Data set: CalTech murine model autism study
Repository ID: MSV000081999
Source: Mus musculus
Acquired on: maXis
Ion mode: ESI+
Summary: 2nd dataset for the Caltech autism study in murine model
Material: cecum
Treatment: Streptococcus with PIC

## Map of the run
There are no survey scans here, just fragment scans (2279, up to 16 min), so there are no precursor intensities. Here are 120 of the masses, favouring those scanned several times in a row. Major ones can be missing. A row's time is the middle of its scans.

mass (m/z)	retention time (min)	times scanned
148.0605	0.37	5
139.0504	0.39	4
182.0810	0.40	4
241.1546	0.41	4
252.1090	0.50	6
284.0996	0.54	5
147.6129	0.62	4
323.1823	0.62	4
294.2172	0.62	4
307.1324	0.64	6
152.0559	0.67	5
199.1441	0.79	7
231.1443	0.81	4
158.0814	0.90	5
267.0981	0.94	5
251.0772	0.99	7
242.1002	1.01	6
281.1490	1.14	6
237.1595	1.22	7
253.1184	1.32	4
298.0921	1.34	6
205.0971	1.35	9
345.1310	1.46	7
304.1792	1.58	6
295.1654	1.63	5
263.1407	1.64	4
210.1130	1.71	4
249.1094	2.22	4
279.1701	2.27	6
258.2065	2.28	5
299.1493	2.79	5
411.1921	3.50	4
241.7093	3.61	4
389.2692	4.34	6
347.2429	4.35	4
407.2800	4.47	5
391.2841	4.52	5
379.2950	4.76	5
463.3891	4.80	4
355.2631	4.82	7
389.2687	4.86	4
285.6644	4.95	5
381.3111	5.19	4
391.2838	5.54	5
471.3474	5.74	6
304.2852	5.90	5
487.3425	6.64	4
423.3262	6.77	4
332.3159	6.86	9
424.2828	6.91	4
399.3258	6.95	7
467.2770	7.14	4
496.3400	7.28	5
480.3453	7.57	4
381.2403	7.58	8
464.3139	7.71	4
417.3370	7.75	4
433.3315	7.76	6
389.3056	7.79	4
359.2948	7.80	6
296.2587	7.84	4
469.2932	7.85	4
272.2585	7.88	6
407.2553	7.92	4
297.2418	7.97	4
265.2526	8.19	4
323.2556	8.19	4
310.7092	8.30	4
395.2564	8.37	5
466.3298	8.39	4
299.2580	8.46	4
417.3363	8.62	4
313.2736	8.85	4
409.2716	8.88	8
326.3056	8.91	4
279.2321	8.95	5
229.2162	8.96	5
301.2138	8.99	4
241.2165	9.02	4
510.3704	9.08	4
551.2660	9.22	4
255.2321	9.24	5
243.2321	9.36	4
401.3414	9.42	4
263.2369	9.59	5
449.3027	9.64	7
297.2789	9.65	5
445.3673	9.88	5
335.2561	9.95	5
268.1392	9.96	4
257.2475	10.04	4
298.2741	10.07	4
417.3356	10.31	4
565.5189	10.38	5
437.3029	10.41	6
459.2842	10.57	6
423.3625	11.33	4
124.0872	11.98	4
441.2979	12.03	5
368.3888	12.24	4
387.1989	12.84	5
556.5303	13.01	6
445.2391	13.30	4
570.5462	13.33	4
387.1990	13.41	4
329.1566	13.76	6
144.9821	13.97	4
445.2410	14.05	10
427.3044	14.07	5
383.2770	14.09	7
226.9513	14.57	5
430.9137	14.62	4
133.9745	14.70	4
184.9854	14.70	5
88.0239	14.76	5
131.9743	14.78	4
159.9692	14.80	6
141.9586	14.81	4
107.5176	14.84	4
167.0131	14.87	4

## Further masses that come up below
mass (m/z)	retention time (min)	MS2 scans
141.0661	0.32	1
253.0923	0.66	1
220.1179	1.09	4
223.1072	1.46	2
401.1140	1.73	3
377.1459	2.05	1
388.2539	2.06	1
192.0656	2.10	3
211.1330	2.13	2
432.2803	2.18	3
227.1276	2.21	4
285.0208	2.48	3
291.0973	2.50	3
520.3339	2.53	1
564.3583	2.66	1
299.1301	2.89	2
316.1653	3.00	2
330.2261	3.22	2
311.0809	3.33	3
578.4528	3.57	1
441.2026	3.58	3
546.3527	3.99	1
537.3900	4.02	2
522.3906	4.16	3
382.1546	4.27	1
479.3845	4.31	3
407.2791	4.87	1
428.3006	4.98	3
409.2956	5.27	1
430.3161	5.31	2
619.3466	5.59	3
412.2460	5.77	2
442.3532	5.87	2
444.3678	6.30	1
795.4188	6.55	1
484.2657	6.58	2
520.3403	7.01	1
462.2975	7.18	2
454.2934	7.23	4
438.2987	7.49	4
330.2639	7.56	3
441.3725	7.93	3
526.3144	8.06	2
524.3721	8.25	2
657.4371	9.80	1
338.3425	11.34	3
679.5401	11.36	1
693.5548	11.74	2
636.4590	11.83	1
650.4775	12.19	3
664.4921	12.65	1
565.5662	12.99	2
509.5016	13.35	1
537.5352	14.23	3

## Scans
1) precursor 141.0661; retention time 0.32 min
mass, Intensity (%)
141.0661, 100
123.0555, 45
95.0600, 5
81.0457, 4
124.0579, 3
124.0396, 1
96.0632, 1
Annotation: [M+H]+ of C6H8N2O2; best candidate, uncertain: imidazole propionate, O=C(O)CCc1c[nH]cn1. Estimated probability 0.52. Likely class: Azoles.
Peaks: 141.0661 = precursor; 123.0555 = C6H7N2O+; 95.0600 = C5H7N2+; 81.0457 = C4H5N2+
Candidates for C6H8N2O2 [M+H]+, with the chance of each: imidazole propionate, O=C(O)CCc1c[nH]cn1 (0.52); 2-(1,2-dihydropyrazin-2-yl)acetic acid, O=C(O)CC1C=NC=CN1 (0.05); something else (0.43)

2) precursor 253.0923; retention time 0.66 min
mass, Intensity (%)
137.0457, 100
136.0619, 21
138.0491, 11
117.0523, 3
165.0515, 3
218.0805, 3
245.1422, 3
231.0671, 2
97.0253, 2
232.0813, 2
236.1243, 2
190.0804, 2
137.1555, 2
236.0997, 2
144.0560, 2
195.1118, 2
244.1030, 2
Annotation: [M+H]+ of C10H12N4O4; best candidate, uncertain: Deoxyinosine, O=c1[nH]cnc2c1ncn2C1CC(O)C(CO)O1. This scan alone may not settle the call. Estimated probability 0.67.
Peaks: 137.0457 = C5H5N4O+
Candidates for C10H12N4O4 [M+H]+, with the chance of each: Deoxyinosine, O=c1[nH]cnc2c1ncn2C1CC(O)C(CO)O1 (0.67); something else (0.33)

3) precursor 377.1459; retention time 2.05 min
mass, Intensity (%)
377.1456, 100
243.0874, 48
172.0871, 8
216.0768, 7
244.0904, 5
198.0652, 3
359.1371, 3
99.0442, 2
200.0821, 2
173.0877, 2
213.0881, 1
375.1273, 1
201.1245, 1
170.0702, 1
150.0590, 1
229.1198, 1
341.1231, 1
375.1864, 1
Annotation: Tentative: Riboflavin (C17H20N4O6, [M+H]+), Cc1cc2nc3c(O)nc(=O)nc-3n(CC(O)C(O)C(O)CO)c2cc1C, or a close isomer. Belongs to Pteridines and derivatives.
Peaks: 377.1456 = precursor; 359.1371 = C17H19N4O5+; 341.1231 = C17H17N4O4+; 200.0821 = C11H10N3O+; 198.0652 = C11H8N3O+; 172.0871 = C10H10N3+; 99.0442 = C5H7O2+

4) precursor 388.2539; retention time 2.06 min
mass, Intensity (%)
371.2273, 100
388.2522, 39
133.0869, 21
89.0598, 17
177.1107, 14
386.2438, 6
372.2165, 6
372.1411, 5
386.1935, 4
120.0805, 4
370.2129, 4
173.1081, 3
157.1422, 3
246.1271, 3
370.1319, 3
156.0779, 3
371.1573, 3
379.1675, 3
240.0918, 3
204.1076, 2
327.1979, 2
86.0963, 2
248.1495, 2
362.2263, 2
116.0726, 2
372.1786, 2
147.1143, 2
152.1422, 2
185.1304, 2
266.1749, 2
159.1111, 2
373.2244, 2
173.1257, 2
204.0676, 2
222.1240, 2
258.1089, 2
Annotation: [M+NH4]+ of C16H34O9, probably Octaethylene glycol, OCCOCCOCCOCCOCCOCCOCCOCCO. Estimated probability 0.84.
Peaks: 388.2522 = precursor; 371.2273 = C16H35O9+; 177.1107 = C8H17O4+ (piece *CCOCCOCCOCCO); 133.0869 = C6H13O3+ (piece *CCOCCOCCO); 89.0598 = C4H9O2+ (piece *CCOCCO)
Candidates for C16H34O9 [M+NH4]+, with the chance of each: Octaethylene glycol, OCCOCCOCCOCCOCCOCCOCCOCCO (0.84); something else (0.16)

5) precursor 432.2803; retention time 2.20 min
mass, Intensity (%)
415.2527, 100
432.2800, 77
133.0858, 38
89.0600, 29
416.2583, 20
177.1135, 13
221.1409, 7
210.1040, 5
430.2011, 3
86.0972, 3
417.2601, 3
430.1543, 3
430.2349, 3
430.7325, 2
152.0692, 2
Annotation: [M+NH4]+ of C18H38O10, probably Nonaethylene glycol, OCCOCCOCCOCCOCCOCCOCCOCCOCCO. Estimated probability 0.85. Likely class: Organooxygen compounds.
Peaks: 432.2800 = precursor; 415.2527 = C18H39O10+; 177.1135 = C8H17O4+ (piece *CCOCCOCCOCCO); 133.0858 = C6H13O3+ (piece *CCOCCOCCO); 89.0600 = C4H9O2+ (piece *CCOCCO)
Candidates for C18H38O10 [M+NH4]+, with the chance of each: Nonaethylene glycol, OCCOCCOCCOCCOCCOCCOCCOCCOCCO (0.85); something else (0.15)

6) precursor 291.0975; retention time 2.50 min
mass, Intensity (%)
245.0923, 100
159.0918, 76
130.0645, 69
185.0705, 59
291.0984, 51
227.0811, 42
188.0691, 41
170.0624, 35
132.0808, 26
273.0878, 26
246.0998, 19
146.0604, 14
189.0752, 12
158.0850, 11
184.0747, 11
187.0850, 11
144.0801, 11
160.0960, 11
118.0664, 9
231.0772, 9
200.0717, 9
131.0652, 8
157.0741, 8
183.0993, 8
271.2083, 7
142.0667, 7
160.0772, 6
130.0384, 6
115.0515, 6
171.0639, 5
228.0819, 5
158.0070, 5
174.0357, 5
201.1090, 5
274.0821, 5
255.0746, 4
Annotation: [M+H]+ of C14H14N2O5; best candidate, uncertain: Malonyltryptophan, O=C(O)CC(=O)NC(Cc1c[nH]c2ccccc12)C(=O)O. Estimated probability 0.66.
Peaks: 291.0984 = precursor; 273.0878 = C14H13N2O4+; 255.0746 = C14H11N2O3+; 245.0923 = C13H13N2O3+; 231.0772 = C12H11N2O3+; 227.0811 = C13H11N2O2+; 200.0717 = C12H10NO2+; 188.0691 = C11H10NO2+; 185.0705 = C11H9N2O+; 184.0747 = C12H10NO+; 159.0918 = C10H11N2+; 146.0604 = C9H8NO+; 144.0801 = C10H10N+; 132.0808 = C9H10N+; 130.0645 = C9H8N+; 118.0664 = C8H8N+; 115.0515 = C4H7N2O2+
Candidates for C14H14N2O5 [M+H]+, with the chance of each: Malonyltryptophan, O=C(O)CC(=O)NC(Cc1c[nH]c2ccccc12)C(=O)O (0.66); something else (0.34)

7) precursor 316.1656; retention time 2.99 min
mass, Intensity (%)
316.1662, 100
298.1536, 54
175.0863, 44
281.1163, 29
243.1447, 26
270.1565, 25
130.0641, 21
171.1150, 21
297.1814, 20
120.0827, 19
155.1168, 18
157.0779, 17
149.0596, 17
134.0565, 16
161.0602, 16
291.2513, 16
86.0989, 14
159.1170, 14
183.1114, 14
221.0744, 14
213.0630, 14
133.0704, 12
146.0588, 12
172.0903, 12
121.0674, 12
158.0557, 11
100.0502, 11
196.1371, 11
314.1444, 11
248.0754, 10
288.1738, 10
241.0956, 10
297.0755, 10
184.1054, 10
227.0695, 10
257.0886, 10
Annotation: Tentatively CC(C)CC1NC(=O)C2CC3(O)c4ccccc4NC3N2C1=O or a related isomer (C17H21N3O3, [M+H]+).

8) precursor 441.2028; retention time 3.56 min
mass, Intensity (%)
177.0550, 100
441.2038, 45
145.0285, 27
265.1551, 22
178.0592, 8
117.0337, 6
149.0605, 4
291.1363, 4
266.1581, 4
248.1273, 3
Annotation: Neutral formula C24H28N2O6 ([M+H]+); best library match Diferuloyl putrescine, SMILES COc1cc(C=CC(=O)NCCCCNC(=O)C=Cc2ccc(O)c(OC)c2)ccc1O. Regioisomers cannot be ruled out by MS2. Compound class: Benzenoids > Phenols.
Peaks: 441.2038 = precursor; 265.1551 = C14H21N2O3+ (piece *NCCCCNC(=O)C=Cc1ccc(O)c(OC)c1); 248.1273 = C14H18NO3+ (piece *CCCCNC(=O)C=Cc1ccc(O)c(OC)c1); 177.0550 = C10H9O3+ feruloyl acylium; 149.0605 = C9H9O2+ (piece *C=Cc1ccc(O)c(OC)c1); 145.0285 = C9H5O2+; 117.0337 = C8H5O+

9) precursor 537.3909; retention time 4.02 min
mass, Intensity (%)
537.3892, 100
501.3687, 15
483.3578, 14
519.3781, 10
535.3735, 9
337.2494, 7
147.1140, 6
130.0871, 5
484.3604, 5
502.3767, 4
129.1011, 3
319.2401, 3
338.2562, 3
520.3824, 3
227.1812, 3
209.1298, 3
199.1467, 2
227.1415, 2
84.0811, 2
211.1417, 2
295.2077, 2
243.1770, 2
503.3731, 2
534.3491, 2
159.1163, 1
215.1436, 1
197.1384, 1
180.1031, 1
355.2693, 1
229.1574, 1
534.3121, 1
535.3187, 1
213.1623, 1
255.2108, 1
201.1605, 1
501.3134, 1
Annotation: Tentative: Lys-CA (C30H52N2O6, [M+H]+), CC(CCC(=O)NC(CCCCN)C(=O)O)C1CCC2C3C(O)CC4CC(O)CCC4(C)C3CC(O)C12C, or a close isomer.
Peaks: 537.3892 = precursor; 519.3781 = C30H51N2O5+; 501.3687 = C30H49N2O4+; 483.3578 = C30H47N2O3+; 337.2494 = C19H33N2O3+; 319.2401 = C19H31N2O2+; 295.2077 = C21H27O+; 229.1574 = C16H21O+; 227.1812 = C17H23+; 227.1415 = C16H19O+; 213.1623 = C16H21+; 209.1298 = C11H17N2O2+; 199.1467 = C15H19+; 159.1163 = C12H15+; 147.1140 = C6H15N2O2+; 130.0871 = C6H12NO2+; 129.1011 = C6H13N2O+; 84.0811 = C5H10N+

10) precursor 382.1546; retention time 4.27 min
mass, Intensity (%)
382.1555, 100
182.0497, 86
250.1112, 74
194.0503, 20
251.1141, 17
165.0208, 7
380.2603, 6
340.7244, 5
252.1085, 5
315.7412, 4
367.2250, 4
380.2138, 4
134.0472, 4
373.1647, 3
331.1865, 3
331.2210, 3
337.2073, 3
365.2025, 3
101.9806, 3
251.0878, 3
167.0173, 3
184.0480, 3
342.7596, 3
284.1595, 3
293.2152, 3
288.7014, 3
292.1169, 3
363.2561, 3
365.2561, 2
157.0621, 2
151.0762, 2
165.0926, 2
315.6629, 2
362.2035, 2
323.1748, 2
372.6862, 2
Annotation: [M+H]+ of C16H23N5O4S, probably CSc1nc(NCC=C(C)C)c2ncn(C3OC(CO)C(O)C3O)c2n1. Estimated probability 0.74.
Peaks: 382.1555 = precursor; 252.1085 = C10H14N5O3+; 194.0503 = C7H8N5S+; 165.0208 = C5H9O4S+
Candidates for C16H23N5O4S [M+H]+, with the chance of each: CSc1nc(NCC=C(C)C)c2ncn(C3OC(CO)C(O)C3O)c2n1 (0.74); something else (0.26)

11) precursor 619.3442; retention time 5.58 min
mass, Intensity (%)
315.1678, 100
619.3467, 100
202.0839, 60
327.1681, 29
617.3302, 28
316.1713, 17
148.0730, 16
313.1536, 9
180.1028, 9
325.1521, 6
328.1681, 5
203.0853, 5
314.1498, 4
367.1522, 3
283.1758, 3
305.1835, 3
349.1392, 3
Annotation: [M+Na]+ of C33H48N4O6; best candidate, uncertain: Stercobilinogen, CCC1C(=O)NC(Cc2[nH]c(Cc3[nH]c(CC4NC(=O)C(C)C4CC)c(C)c3CCC(=O)O)c(CCC(=O)O)c2C)C1C. Estimated probability 0.68. Likely class: Tetrapyrroles and derivatives.
Peaks: 619.3467 = precursor; 180.1028 = C10H14NO2+
Candidates for C33H48N4O6 [M+Na]+, with the chance of each: Stercobilinogen, CCC1C(=O)NC(Cc2[nH]c(Cc3[nH]c(CC4NC(=O)C(C)C4CC)c(C)c3CCC(=O)O)c(CCC(=O)O)c2C)C1C (0.68); something else (0.32)

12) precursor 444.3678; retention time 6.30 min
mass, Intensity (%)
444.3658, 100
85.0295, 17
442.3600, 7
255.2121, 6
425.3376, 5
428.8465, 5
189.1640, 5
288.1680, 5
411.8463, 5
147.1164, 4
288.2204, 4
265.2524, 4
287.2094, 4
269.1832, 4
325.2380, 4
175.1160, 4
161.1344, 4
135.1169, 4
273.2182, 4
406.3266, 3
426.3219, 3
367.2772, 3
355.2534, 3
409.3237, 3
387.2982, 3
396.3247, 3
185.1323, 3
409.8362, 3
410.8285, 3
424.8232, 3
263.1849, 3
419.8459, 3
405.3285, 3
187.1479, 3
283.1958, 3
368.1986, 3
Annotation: acylcarnitine; CAR 18:0;O; C25H49NO5; [M+H]+.
Peaks: 444.3658 = precursor; 265.2524 = C18H33O+; 263.1849 = C13H27O5+; 189.1640 = C14H21+; 187.1479 = C14H19+; 185.1323 = C14H17+; 147.1164 = C11H15+; 135.1169 = C10H15+; 85.0295 = C4H5O2+

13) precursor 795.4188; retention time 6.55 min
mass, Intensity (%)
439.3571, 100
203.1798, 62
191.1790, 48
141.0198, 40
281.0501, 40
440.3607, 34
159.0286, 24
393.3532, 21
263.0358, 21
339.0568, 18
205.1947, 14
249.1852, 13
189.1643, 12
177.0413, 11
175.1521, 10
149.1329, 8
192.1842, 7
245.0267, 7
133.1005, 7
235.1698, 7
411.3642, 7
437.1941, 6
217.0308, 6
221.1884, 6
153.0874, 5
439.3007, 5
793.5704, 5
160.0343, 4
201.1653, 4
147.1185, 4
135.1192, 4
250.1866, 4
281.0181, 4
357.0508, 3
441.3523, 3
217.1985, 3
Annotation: Tentatively Betavulgaroside IV, CC1(C)CCC2(C(=O)O)CCC3(C)C(=CCC4C5(C)CCC(OC6OC(C(=O)O)C(O)C(OC(OCC(=O)O)C(O)C(=O)O)C6O)C(C)(C)C5CCC43C)C2C1 or a related isomer (C41H62O15, [M+H]+). Estimated probability 0.67.
Peaks: 439.3571 = C30H47O2+; 437.1941 = C26H29O6+; 411.3642 = C29H47O+; 393.3532 = C29H45+; 339.0568 = C11H15O12+; 281.0501 = C9H13O10+; 249.1852 = C16H25O2+; 235.1698 = C15H23O2+; 221.1884 = C15H25O+; 205.1947 = C15H25+; 203.1798 = C15H23+; 201.1653 = C15H21+; 191.1790 = C14H23+; 189.1643 = C14H21+; 159.0286 = C6H7O5+; 149.1329 = C11H17+; 133.1005 = C10H13+

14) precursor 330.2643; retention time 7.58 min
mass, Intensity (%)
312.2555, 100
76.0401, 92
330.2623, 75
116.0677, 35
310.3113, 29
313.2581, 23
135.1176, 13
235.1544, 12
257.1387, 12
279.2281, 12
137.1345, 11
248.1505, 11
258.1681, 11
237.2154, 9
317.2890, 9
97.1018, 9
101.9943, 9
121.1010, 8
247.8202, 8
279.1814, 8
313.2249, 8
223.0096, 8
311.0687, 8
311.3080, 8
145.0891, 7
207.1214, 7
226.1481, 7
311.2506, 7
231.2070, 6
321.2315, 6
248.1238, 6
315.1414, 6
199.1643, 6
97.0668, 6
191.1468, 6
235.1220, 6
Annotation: Tentatively 3-hydroxyhexadecanoyl glycine, CCCCCCCCCCCCCC(O)CC(=O)NCC(=O)O or a related isomer (C18H35NO4, [M+H]+). Estimated probability 0.58.
Peaks: 330.2623 = precursor; 312.2555 = C18H34NO3+; 258.1681 = C13H24NO4+; 135.1176 = C10H15+; 121.1010 = C9H13+; 97.1018 = C7H13+; 76.0401 = C2H6NO2+
Candidates for C18H35NO4 [M+H]+, with the chance of each: 3-hydroxyhexadecanoyl glycine, CCCCCCCCCCCCCC(O)CC(=O)NCC(=O)O (0.14); something else (0.86)

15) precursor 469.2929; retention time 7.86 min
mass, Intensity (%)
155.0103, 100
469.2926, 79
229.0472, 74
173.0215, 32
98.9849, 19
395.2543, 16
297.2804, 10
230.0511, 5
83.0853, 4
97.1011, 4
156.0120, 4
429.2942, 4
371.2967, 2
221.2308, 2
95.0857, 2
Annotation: [M+H]+ of LPG O-16:1, C22H45O8P. Estimated probability 0.94.
Peaks: 469.2926 = precursor; 395.2543 = C19H40O6P+; 297.2804 = C19H37O2+; 229.0472 = C6H14O7P+; 173.0215 = C3H10O6P+; 155.0103 = C3H8O5P+; 98.9849 = H4O4P+; 97.1011 = C7H13+; 83.0853 = C6H11+

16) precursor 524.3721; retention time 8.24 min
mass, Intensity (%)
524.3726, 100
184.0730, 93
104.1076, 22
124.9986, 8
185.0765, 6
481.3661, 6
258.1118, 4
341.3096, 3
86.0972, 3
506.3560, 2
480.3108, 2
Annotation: Level 3: LPC 18:0 | C26H54NO7P | [M+H]+. Branching and the place of the chain on the backbone are not determined.
Peaks: 524.3726 = precursor; 481.3661 = C25H54O6P+; 184.0730 = C5H15NO4P+; 124.9986 = C2H6O4P+; 104.1076 = C5H14NO+

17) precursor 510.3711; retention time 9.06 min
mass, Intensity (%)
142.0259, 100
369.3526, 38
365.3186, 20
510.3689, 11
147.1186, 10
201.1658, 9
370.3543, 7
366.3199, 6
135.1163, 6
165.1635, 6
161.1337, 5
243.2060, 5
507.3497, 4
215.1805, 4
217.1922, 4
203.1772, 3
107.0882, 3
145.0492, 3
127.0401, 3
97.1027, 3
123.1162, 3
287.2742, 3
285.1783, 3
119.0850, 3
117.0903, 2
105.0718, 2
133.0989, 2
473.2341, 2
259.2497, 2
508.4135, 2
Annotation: [M+H]+ of C29H52NO4P; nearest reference CC(C)CCCC(C)C1CCC2C3CC=C4CC(OP(=O)(O)OCCN)CCC4(C)C3CCC12C, or a close isomer.
Peaks: 510.3689 = precursor; 369.3526 = C27H45+; 287.2742 = C21H35+; 215.1805 = C16H23+; 165.1635 = C12H21+; 161.1337 = C12H17+; 142.0259 = C2H9NO4P+; 135.1163 = C10H15+; 123.1162 = C9H15+; 119.0850 = C9H11+

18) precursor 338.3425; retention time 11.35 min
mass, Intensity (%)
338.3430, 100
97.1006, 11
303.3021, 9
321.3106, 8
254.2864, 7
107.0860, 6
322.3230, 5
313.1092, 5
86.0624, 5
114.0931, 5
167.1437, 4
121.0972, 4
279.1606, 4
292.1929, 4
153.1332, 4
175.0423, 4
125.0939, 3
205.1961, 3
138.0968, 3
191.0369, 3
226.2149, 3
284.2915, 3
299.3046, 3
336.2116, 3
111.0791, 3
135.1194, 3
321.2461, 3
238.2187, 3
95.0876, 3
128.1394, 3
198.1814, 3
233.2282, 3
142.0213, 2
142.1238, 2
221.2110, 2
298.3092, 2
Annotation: Likely the lipid FA 22:1 amide (C22H43NO, [M+H]+).

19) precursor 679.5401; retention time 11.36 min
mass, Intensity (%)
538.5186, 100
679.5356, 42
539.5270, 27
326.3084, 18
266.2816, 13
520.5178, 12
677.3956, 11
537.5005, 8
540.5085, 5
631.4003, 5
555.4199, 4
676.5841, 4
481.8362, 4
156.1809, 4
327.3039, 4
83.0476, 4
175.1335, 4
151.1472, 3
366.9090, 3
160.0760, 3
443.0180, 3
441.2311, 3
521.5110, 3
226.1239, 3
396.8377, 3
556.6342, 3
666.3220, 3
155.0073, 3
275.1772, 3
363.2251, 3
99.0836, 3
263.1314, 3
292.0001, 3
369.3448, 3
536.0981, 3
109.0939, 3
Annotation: Tentatively the lipid PE-Cer 34:0;O3 (C36H75N2O7P, [M+H]+). Estimated probability 0.58.
Peaks: 538.5186 = C34H68NO3+; 537.5005 = C33H65N2O3+

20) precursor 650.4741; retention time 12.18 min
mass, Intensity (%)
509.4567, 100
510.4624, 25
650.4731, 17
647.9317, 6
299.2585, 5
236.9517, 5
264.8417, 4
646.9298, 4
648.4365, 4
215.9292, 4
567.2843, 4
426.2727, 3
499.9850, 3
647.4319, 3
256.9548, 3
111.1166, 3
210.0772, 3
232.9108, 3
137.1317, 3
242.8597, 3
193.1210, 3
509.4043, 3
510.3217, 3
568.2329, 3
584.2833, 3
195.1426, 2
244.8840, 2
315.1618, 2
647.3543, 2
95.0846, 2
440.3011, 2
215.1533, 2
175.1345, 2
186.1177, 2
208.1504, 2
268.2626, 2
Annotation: PE 29:0, C34H68NO8P, [M+H]+; phosphatidylethanolamine by its class-specific fragments.
Peaks: 650.4731 = precursor; 509.4567 = C32H61O4+; 299.2585 = C18H35O3+

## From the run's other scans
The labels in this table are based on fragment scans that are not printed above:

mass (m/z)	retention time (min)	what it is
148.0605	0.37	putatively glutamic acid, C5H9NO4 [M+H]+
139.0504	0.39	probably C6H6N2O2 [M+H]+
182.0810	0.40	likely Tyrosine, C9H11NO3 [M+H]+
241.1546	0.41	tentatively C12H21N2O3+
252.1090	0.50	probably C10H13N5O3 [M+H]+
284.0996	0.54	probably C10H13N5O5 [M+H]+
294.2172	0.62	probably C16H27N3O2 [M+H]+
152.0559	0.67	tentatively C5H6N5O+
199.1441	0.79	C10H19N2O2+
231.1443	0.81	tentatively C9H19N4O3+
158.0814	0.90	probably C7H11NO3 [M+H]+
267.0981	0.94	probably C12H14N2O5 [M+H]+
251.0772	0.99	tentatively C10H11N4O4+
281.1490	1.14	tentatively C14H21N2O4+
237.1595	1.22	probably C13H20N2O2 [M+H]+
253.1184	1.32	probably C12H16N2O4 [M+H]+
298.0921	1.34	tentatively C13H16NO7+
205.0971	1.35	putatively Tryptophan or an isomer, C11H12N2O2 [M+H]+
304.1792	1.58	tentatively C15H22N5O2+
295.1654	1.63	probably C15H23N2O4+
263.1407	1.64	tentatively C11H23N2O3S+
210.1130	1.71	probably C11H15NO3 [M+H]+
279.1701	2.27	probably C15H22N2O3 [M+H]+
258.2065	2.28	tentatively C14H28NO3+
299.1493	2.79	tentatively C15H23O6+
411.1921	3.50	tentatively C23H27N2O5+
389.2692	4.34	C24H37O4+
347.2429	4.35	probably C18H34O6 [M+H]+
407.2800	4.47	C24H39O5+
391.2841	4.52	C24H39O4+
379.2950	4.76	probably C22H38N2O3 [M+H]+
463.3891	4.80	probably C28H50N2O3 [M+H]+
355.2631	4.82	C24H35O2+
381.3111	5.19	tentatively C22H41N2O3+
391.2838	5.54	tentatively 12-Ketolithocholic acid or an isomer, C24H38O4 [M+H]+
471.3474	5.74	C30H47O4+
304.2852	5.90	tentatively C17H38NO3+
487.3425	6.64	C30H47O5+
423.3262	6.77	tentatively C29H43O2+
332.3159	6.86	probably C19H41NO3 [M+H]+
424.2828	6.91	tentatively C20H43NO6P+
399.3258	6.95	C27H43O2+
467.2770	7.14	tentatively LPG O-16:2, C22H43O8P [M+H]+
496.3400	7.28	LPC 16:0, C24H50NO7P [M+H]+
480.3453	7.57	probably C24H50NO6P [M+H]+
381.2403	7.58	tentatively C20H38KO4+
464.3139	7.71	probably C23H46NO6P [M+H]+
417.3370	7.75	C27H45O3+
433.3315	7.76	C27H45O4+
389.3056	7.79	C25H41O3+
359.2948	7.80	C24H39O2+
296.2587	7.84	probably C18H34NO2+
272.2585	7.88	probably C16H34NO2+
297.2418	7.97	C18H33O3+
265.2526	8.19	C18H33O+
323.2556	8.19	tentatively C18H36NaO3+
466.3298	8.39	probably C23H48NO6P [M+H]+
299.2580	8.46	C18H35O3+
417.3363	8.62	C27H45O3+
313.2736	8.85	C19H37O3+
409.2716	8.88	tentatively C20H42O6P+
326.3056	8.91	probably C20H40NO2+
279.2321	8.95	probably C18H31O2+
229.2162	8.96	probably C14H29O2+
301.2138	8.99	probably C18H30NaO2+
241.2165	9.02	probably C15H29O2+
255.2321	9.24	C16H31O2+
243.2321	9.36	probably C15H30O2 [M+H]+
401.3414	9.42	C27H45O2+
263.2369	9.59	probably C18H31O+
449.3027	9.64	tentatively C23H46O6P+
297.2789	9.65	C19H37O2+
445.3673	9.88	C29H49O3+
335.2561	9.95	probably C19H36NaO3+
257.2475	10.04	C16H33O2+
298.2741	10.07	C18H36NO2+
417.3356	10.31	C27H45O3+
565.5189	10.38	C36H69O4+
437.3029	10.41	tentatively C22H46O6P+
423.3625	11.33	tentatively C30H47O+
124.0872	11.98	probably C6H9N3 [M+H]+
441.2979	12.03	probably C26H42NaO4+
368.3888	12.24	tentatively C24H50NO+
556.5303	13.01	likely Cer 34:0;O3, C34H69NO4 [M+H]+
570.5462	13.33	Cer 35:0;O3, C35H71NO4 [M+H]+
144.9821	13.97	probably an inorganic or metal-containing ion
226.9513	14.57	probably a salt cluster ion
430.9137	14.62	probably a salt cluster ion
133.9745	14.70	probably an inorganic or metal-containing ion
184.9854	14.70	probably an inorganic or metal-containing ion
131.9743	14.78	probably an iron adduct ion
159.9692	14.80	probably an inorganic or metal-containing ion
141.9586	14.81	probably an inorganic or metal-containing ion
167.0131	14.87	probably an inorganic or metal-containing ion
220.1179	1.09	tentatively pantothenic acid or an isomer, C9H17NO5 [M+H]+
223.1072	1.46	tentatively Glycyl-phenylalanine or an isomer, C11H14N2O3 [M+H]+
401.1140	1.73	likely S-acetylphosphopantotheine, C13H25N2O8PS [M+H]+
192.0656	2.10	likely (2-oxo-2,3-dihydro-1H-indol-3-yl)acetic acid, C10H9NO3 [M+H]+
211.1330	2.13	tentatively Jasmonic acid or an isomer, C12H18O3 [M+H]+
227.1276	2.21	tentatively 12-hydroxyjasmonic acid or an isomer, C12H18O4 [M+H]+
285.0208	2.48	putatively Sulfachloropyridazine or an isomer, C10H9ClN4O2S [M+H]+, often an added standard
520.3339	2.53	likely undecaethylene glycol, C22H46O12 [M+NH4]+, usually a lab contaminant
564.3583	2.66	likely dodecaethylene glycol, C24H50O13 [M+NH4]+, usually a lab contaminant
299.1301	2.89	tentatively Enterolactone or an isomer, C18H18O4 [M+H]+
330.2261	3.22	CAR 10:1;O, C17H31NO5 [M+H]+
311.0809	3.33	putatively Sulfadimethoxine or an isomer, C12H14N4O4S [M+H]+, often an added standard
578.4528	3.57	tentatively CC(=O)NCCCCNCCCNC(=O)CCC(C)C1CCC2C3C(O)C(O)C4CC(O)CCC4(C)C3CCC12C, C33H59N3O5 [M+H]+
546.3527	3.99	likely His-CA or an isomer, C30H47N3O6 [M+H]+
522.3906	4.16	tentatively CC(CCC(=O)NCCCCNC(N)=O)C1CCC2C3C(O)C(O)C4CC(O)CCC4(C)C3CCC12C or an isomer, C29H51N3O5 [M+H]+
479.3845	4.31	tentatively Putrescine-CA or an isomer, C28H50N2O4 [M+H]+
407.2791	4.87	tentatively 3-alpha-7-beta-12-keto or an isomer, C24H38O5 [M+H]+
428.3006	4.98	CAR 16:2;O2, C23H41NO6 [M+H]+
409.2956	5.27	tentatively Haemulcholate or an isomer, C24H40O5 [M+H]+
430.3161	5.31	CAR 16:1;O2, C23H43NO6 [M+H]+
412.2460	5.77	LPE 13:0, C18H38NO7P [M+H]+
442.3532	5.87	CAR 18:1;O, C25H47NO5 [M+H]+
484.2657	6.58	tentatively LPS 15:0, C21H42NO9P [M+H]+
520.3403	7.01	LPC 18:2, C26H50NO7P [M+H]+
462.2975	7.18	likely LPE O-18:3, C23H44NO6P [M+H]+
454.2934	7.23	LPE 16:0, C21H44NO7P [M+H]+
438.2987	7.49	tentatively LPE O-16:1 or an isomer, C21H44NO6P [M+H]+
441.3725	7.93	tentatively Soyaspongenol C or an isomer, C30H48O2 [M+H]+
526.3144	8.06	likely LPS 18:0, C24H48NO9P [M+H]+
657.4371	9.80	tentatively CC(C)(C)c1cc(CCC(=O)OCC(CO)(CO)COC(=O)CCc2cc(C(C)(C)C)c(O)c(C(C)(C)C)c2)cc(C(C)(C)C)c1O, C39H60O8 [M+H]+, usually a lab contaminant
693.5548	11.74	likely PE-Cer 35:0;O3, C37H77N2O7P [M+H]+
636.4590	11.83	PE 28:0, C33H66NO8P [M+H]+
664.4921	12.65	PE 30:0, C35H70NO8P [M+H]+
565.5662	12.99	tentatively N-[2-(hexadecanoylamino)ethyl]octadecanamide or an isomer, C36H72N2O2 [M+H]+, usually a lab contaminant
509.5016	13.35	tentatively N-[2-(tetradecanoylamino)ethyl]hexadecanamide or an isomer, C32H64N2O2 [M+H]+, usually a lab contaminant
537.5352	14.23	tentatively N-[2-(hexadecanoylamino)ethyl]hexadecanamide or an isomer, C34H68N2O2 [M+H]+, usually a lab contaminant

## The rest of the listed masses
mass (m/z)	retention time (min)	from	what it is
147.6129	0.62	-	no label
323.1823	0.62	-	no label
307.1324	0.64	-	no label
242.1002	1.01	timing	probably [M+Na]+ of the molecule that gives 220.1179 (tentatively pantothenic acid or an isomer)
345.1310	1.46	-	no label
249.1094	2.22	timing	probably [M+Na]+ of the molecule that gives 227.1276 (tentatively 12-hydroxyjasmonic acid or an isomer)
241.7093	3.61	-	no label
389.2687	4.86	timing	probably [M+H-H2O]+ of the molecule that gives 407.2791 (tentatively 3-alpha-7-beta-12-keto or an isomer)
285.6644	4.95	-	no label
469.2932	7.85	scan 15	LPG O-16:1, C22H45O8P [M+H]+
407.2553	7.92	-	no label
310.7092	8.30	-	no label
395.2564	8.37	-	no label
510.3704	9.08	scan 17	tentatively CC(C)CCCC(C)C1CCC2C3CC=C4CC(OP(=O)(O)OCCN)CCC4(C)C3CCC12C or an isomer, C29H52NO4P [M+H]+
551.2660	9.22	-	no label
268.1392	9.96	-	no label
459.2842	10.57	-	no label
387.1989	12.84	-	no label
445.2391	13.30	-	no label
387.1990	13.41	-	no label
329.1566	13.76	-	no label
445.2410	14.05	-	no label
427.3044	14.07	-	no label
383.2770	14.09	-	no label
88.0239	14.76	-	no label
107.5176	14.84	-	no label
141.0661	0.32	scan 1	tentatively imidazole propionate, C6H8N2O2 [M+H]+
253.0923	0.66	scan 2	tentatively Deoxyinosine, C10H12N4O4 [M+H]+
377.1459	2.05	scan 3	tentatively Riboflavin or an isomer, C17H20N4O6 [M+H]+
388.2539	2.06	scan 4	likely Octaethylene glycol, C16H34O9 [M+NH4]+, usually a lab contaminant
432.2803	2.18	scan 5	likely Nonaethylene glycol, C18H38O10 [M+NH4]+, usually a lab contaminant
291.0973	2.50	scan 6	tentatively Malonyltryptophan, C14H14N2O5 [M+H]+
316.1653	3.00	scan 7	tentatively CC(C)CC1NC(=O)C2CC3(O)c4ccccc4NC3N2C1=O or an isomer, C17H21N3O3 [M+H]+
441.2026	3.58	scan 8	putatively Diferuloyl putrescine, C24H28N2O6 [M+H]+
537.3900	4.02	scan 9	tentatively Lys-CA or an isomer, C30H52N2O6 [M+H]+
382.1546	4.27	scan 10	likely CSc1nc(NCC=C(C)C)c2ncn(C3OC(CO)C(O)C3O)c2n1, C16H23N5O4S [M+H]+
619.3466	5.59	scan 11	tentatively Stercobilinogen, C33H48N4O6 [M+Na]+
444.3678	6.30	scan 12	CAR 18:0;O, C25H49NO5 [M+H]+
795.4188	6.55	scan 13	tentatively Betavulgaroside IV or an isomer, C41H62O15 [M+H]+
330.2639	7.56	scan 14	tentatively 3-hydroxyhexadecanoyl glycine or an isomer, C18H35NO4 [M+H]+
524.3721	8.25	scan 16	LPC 18:0, C26H54NO7P [M+H]+
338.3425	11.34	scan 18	likely FA 22:1 amide, C22H43NO [M+H]+, usually a lab contaminant
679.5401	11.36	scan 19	tentatively PE-Cer 34:0;O3, C36H75N2O7P [M+H]+
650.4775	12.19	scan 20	PE 29:0, C34H68NO8P [M+H]+

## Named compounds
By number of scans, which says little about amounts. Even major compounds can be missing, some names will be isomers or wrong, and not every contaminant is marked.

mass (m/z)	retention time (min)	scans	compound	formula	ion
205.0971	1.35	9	putatively Tryptophan or an isomer	C11H12N2O2	[M+H]+
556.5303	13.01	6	likely Cer 34:0;O3	C34H69NO4	[M+H]+
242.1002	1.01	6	tentatively pantothenic acid or an isomer	C9H17NO5	probably [M+Na]+
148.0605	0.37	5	putatively glutamic acid	C5H9NO4	[M+H]+
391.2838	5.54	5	tentatively 12-Ketolithocholic acid or an isomer	C24H38O4	[M+H]+
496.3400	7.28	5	LPC 16:0	C24H50NO7P	[M+H]+
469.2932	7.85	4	LPG O-16:1	C22H45O8P	[M+H]+
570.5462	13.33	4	Cer 35:0;O3	C35H71NO4	[M+H]+
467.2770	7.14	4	tentatively LPG O-16:2	C22H43O8P	[M+H]+
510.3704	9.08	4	tentatively CC(C)CCCC(C)C1CCC2C3CC=C4CC(OP(=O)(O)OCCN)CCC4(C)C3CCC12C or an isomer	C29H52NO4P	[M+H]+
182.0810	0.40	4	likely Tyrosine	C9H11NO3	[M+H]+
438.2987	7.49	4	tentatively LPE O-16:1 or an isomer	C21H44NO6P	[M+H]+
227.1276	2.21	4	tentatively 12-hydroxyjasmonic acid or an isomer	C12H18O4	[M+H]+
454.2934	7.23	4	LPE 16:0	C21H44NO7P	[M+H]+
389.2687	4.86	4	tentatively 3-alpha-7-beta-12-keto or an isomer	C24H38O5	probably [M+H-H2O]+
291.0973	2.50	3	tentatively Malonyltryptophan	C14H14N2O5	[M+H]+
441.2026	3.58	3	putatively Diferuloyl putrescine	C24H28N2O6	[M+H]+
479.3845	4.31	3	tentatively Putrescine-CA or an isomer	C28H50N2O4	[M+H]+
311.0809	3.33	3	putatively Sulfadimethoxine or an isomer, often an added standard	C12H14N4O4S	[M+H]+
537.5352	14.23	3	tentatively N-[2-(hexadecanoylamino)ethyl]hexadecanamide or an isomer, usually a lab contaminant	C34H68N2O2	[M+H]+
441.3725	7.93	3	tentatively Soyaspongenol C or an isomer	C30H48O2	[M+H]+
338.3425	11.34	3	likely FA 22:1 amide, usually a lab contaminant	C22H43NO	[M+H]+
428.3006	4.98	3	CAR 16:2;O2	C23H41NO6	[M+H]+
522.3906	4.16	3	tentatively CC(CCC(=O)NCCCCNC(N)=O)C1CCC2C3C(O)C(O)C4CC(O)CCC4(C)C3CCC12C or an isomer	C29H51N3O5	[M+H]+
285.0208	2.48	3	putatively Sulfachloropyridazine or an isomer, often an added standard	C10H9ClN4O2S	[M+H]+
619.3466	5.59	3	tentatively Stercobilinogen	C33H48N4O6	[M+Na]+
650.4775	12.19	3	PE 29:0	C34H68NO8P	[M+H]+
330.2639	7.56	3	tentatively 3-hydroxyhexadecanoyl glycine or an isomer	C18H35NO4	[M+H]+
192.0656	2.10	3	likely (2-oxo-2,3-dihydro-1H-indol-3-yl)acetic acid	C10H9NO3	[M+H]+
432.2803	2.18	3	likely Nonaethylene glycol, usually a lab contaminant	C18H38O10	[M+NH4]+
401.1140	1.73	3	likely S-acetylphosphopantotheine	C13H25N2O8PS	[M+H]+
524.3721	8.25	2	LPC 18:0	C26H54NO7P	[M+H]+
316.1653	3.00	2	tentatively CC(C)CC1NC(=O)C2CC3(O)c4ccccc4NC3N2C1=O or an isomer	C17H21N3O3	[M+H]+
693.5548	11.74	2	likely PE-Cer 35:0;O3	C37H77N2O7P	[M+H]+
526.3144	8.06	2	likely LPS 18:0	C24H48NO9P	[M+H]+
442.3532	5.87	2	CAR 18:1;O	C25H47NO5	[M+H]+
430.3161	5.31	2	CAR 16:1;O2	C23H43NO6	[M+H]+
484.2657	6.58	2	tentatively LPS 15:0	C21H42NO9P	[M+H]+
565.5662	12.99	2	tentatively N-[2-(hexadecanoylamino)ethyl]octadecanamide or an isomer, usually a lab contaminant	C36H72N2O2	[M+H]+
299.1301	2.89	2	tentatively Enterolactone or an isomer	C18H18O4	[M+H]+
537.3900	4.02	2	tentatively Lys-CA or an isomer	C30H52N2O6	[M+H]+
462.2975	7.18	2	likely LPE O-18:3	C23H44NO6P	[M+H]+
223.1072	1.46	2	tentatively Glycyl-phenylalanine or an isomer	C11H14N2O3	[M+H]+
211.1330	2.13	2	tentatively Jasmonic acid or an isomer	C12H18O3	[M+H]+
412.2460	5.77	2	LPE 13:0	C18H38NO7P	[M+H]+
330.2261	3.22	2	CAR 10:1;O	C17H31NO5	[M+H]+
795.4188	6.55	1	tentatively Betavulgaroside IV or an isomer	C41H62O15	[M+H]+
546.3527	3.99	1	likely His-CA or an isomer	C30H47N3O6	[M+H]+
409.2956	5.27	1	tentatively Haemulcholate or an isomer	C24H40O5	[M+H]+
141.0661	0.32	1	tentatively imidazole propionate	C6H8N2O2	[M+H]+
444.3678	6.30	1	CAR 18:0;O	C25H49NO5	[M+H]+
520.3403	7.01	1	LPC 18:2	C26H50NO7P	[M+H]+
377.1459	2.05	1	tentatively Riboflavin or an isomer	C17H20N4O6	[M+H]+
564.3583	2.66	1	likely dodecaethylene glycol, usually a lab contaminant	C24H50O13	[M+NH4]+
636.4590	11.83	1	PE 28:0	C33H66NO8P	[M+H]+
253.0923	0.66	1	tentatively Deoxyinosine	C10H12N4O4	[M+H]+
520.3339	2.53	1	likely undecaethylene glycol, usually a lab contaminant	C22H46O12	[M+NH4]+
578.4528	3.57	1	tentatively CC(=O)NCCCCNCCCNC(=O)CCC(C)C1CCC2C3C(O)C(O)C4CC(O)CCC4(C)C3CCC12C	C33H59N3O5	[M+H]+
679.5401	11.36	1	tentatively PE-Cer 34:0;O3	C36H75N2O7P	[M+H]+
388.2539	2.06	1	likely Octaethylene glycol, usually a lab contaminant	C16H34O9	[M+NH4]+
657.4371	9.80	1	tentatively CC(C)(C)c1cc(CCC(=O)OCC(CO)(CO)COC(=O)CCc2cc(C(C)(C)C)c(O)c(C(C)(C)C)c2)cc(C(C)(C)C)c1O, usually a lab contaminant	C39H60O8	[M+H]+
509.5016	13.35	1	tentatively N-[2-(tetradecanoylamino)ethyl]hexadecanamide or an isomer, usually a lab contaminant	C32H64N2O2	[M+H]+
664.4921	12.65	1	PE 30:0	C35H70NO8P	[M+H]+
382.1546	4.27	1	likely CSc1nc(NCC=C(C)C)c2ncn(C3OC(CO)C(O)C3O)c2n1	C16H23N5O4S	[M+H]+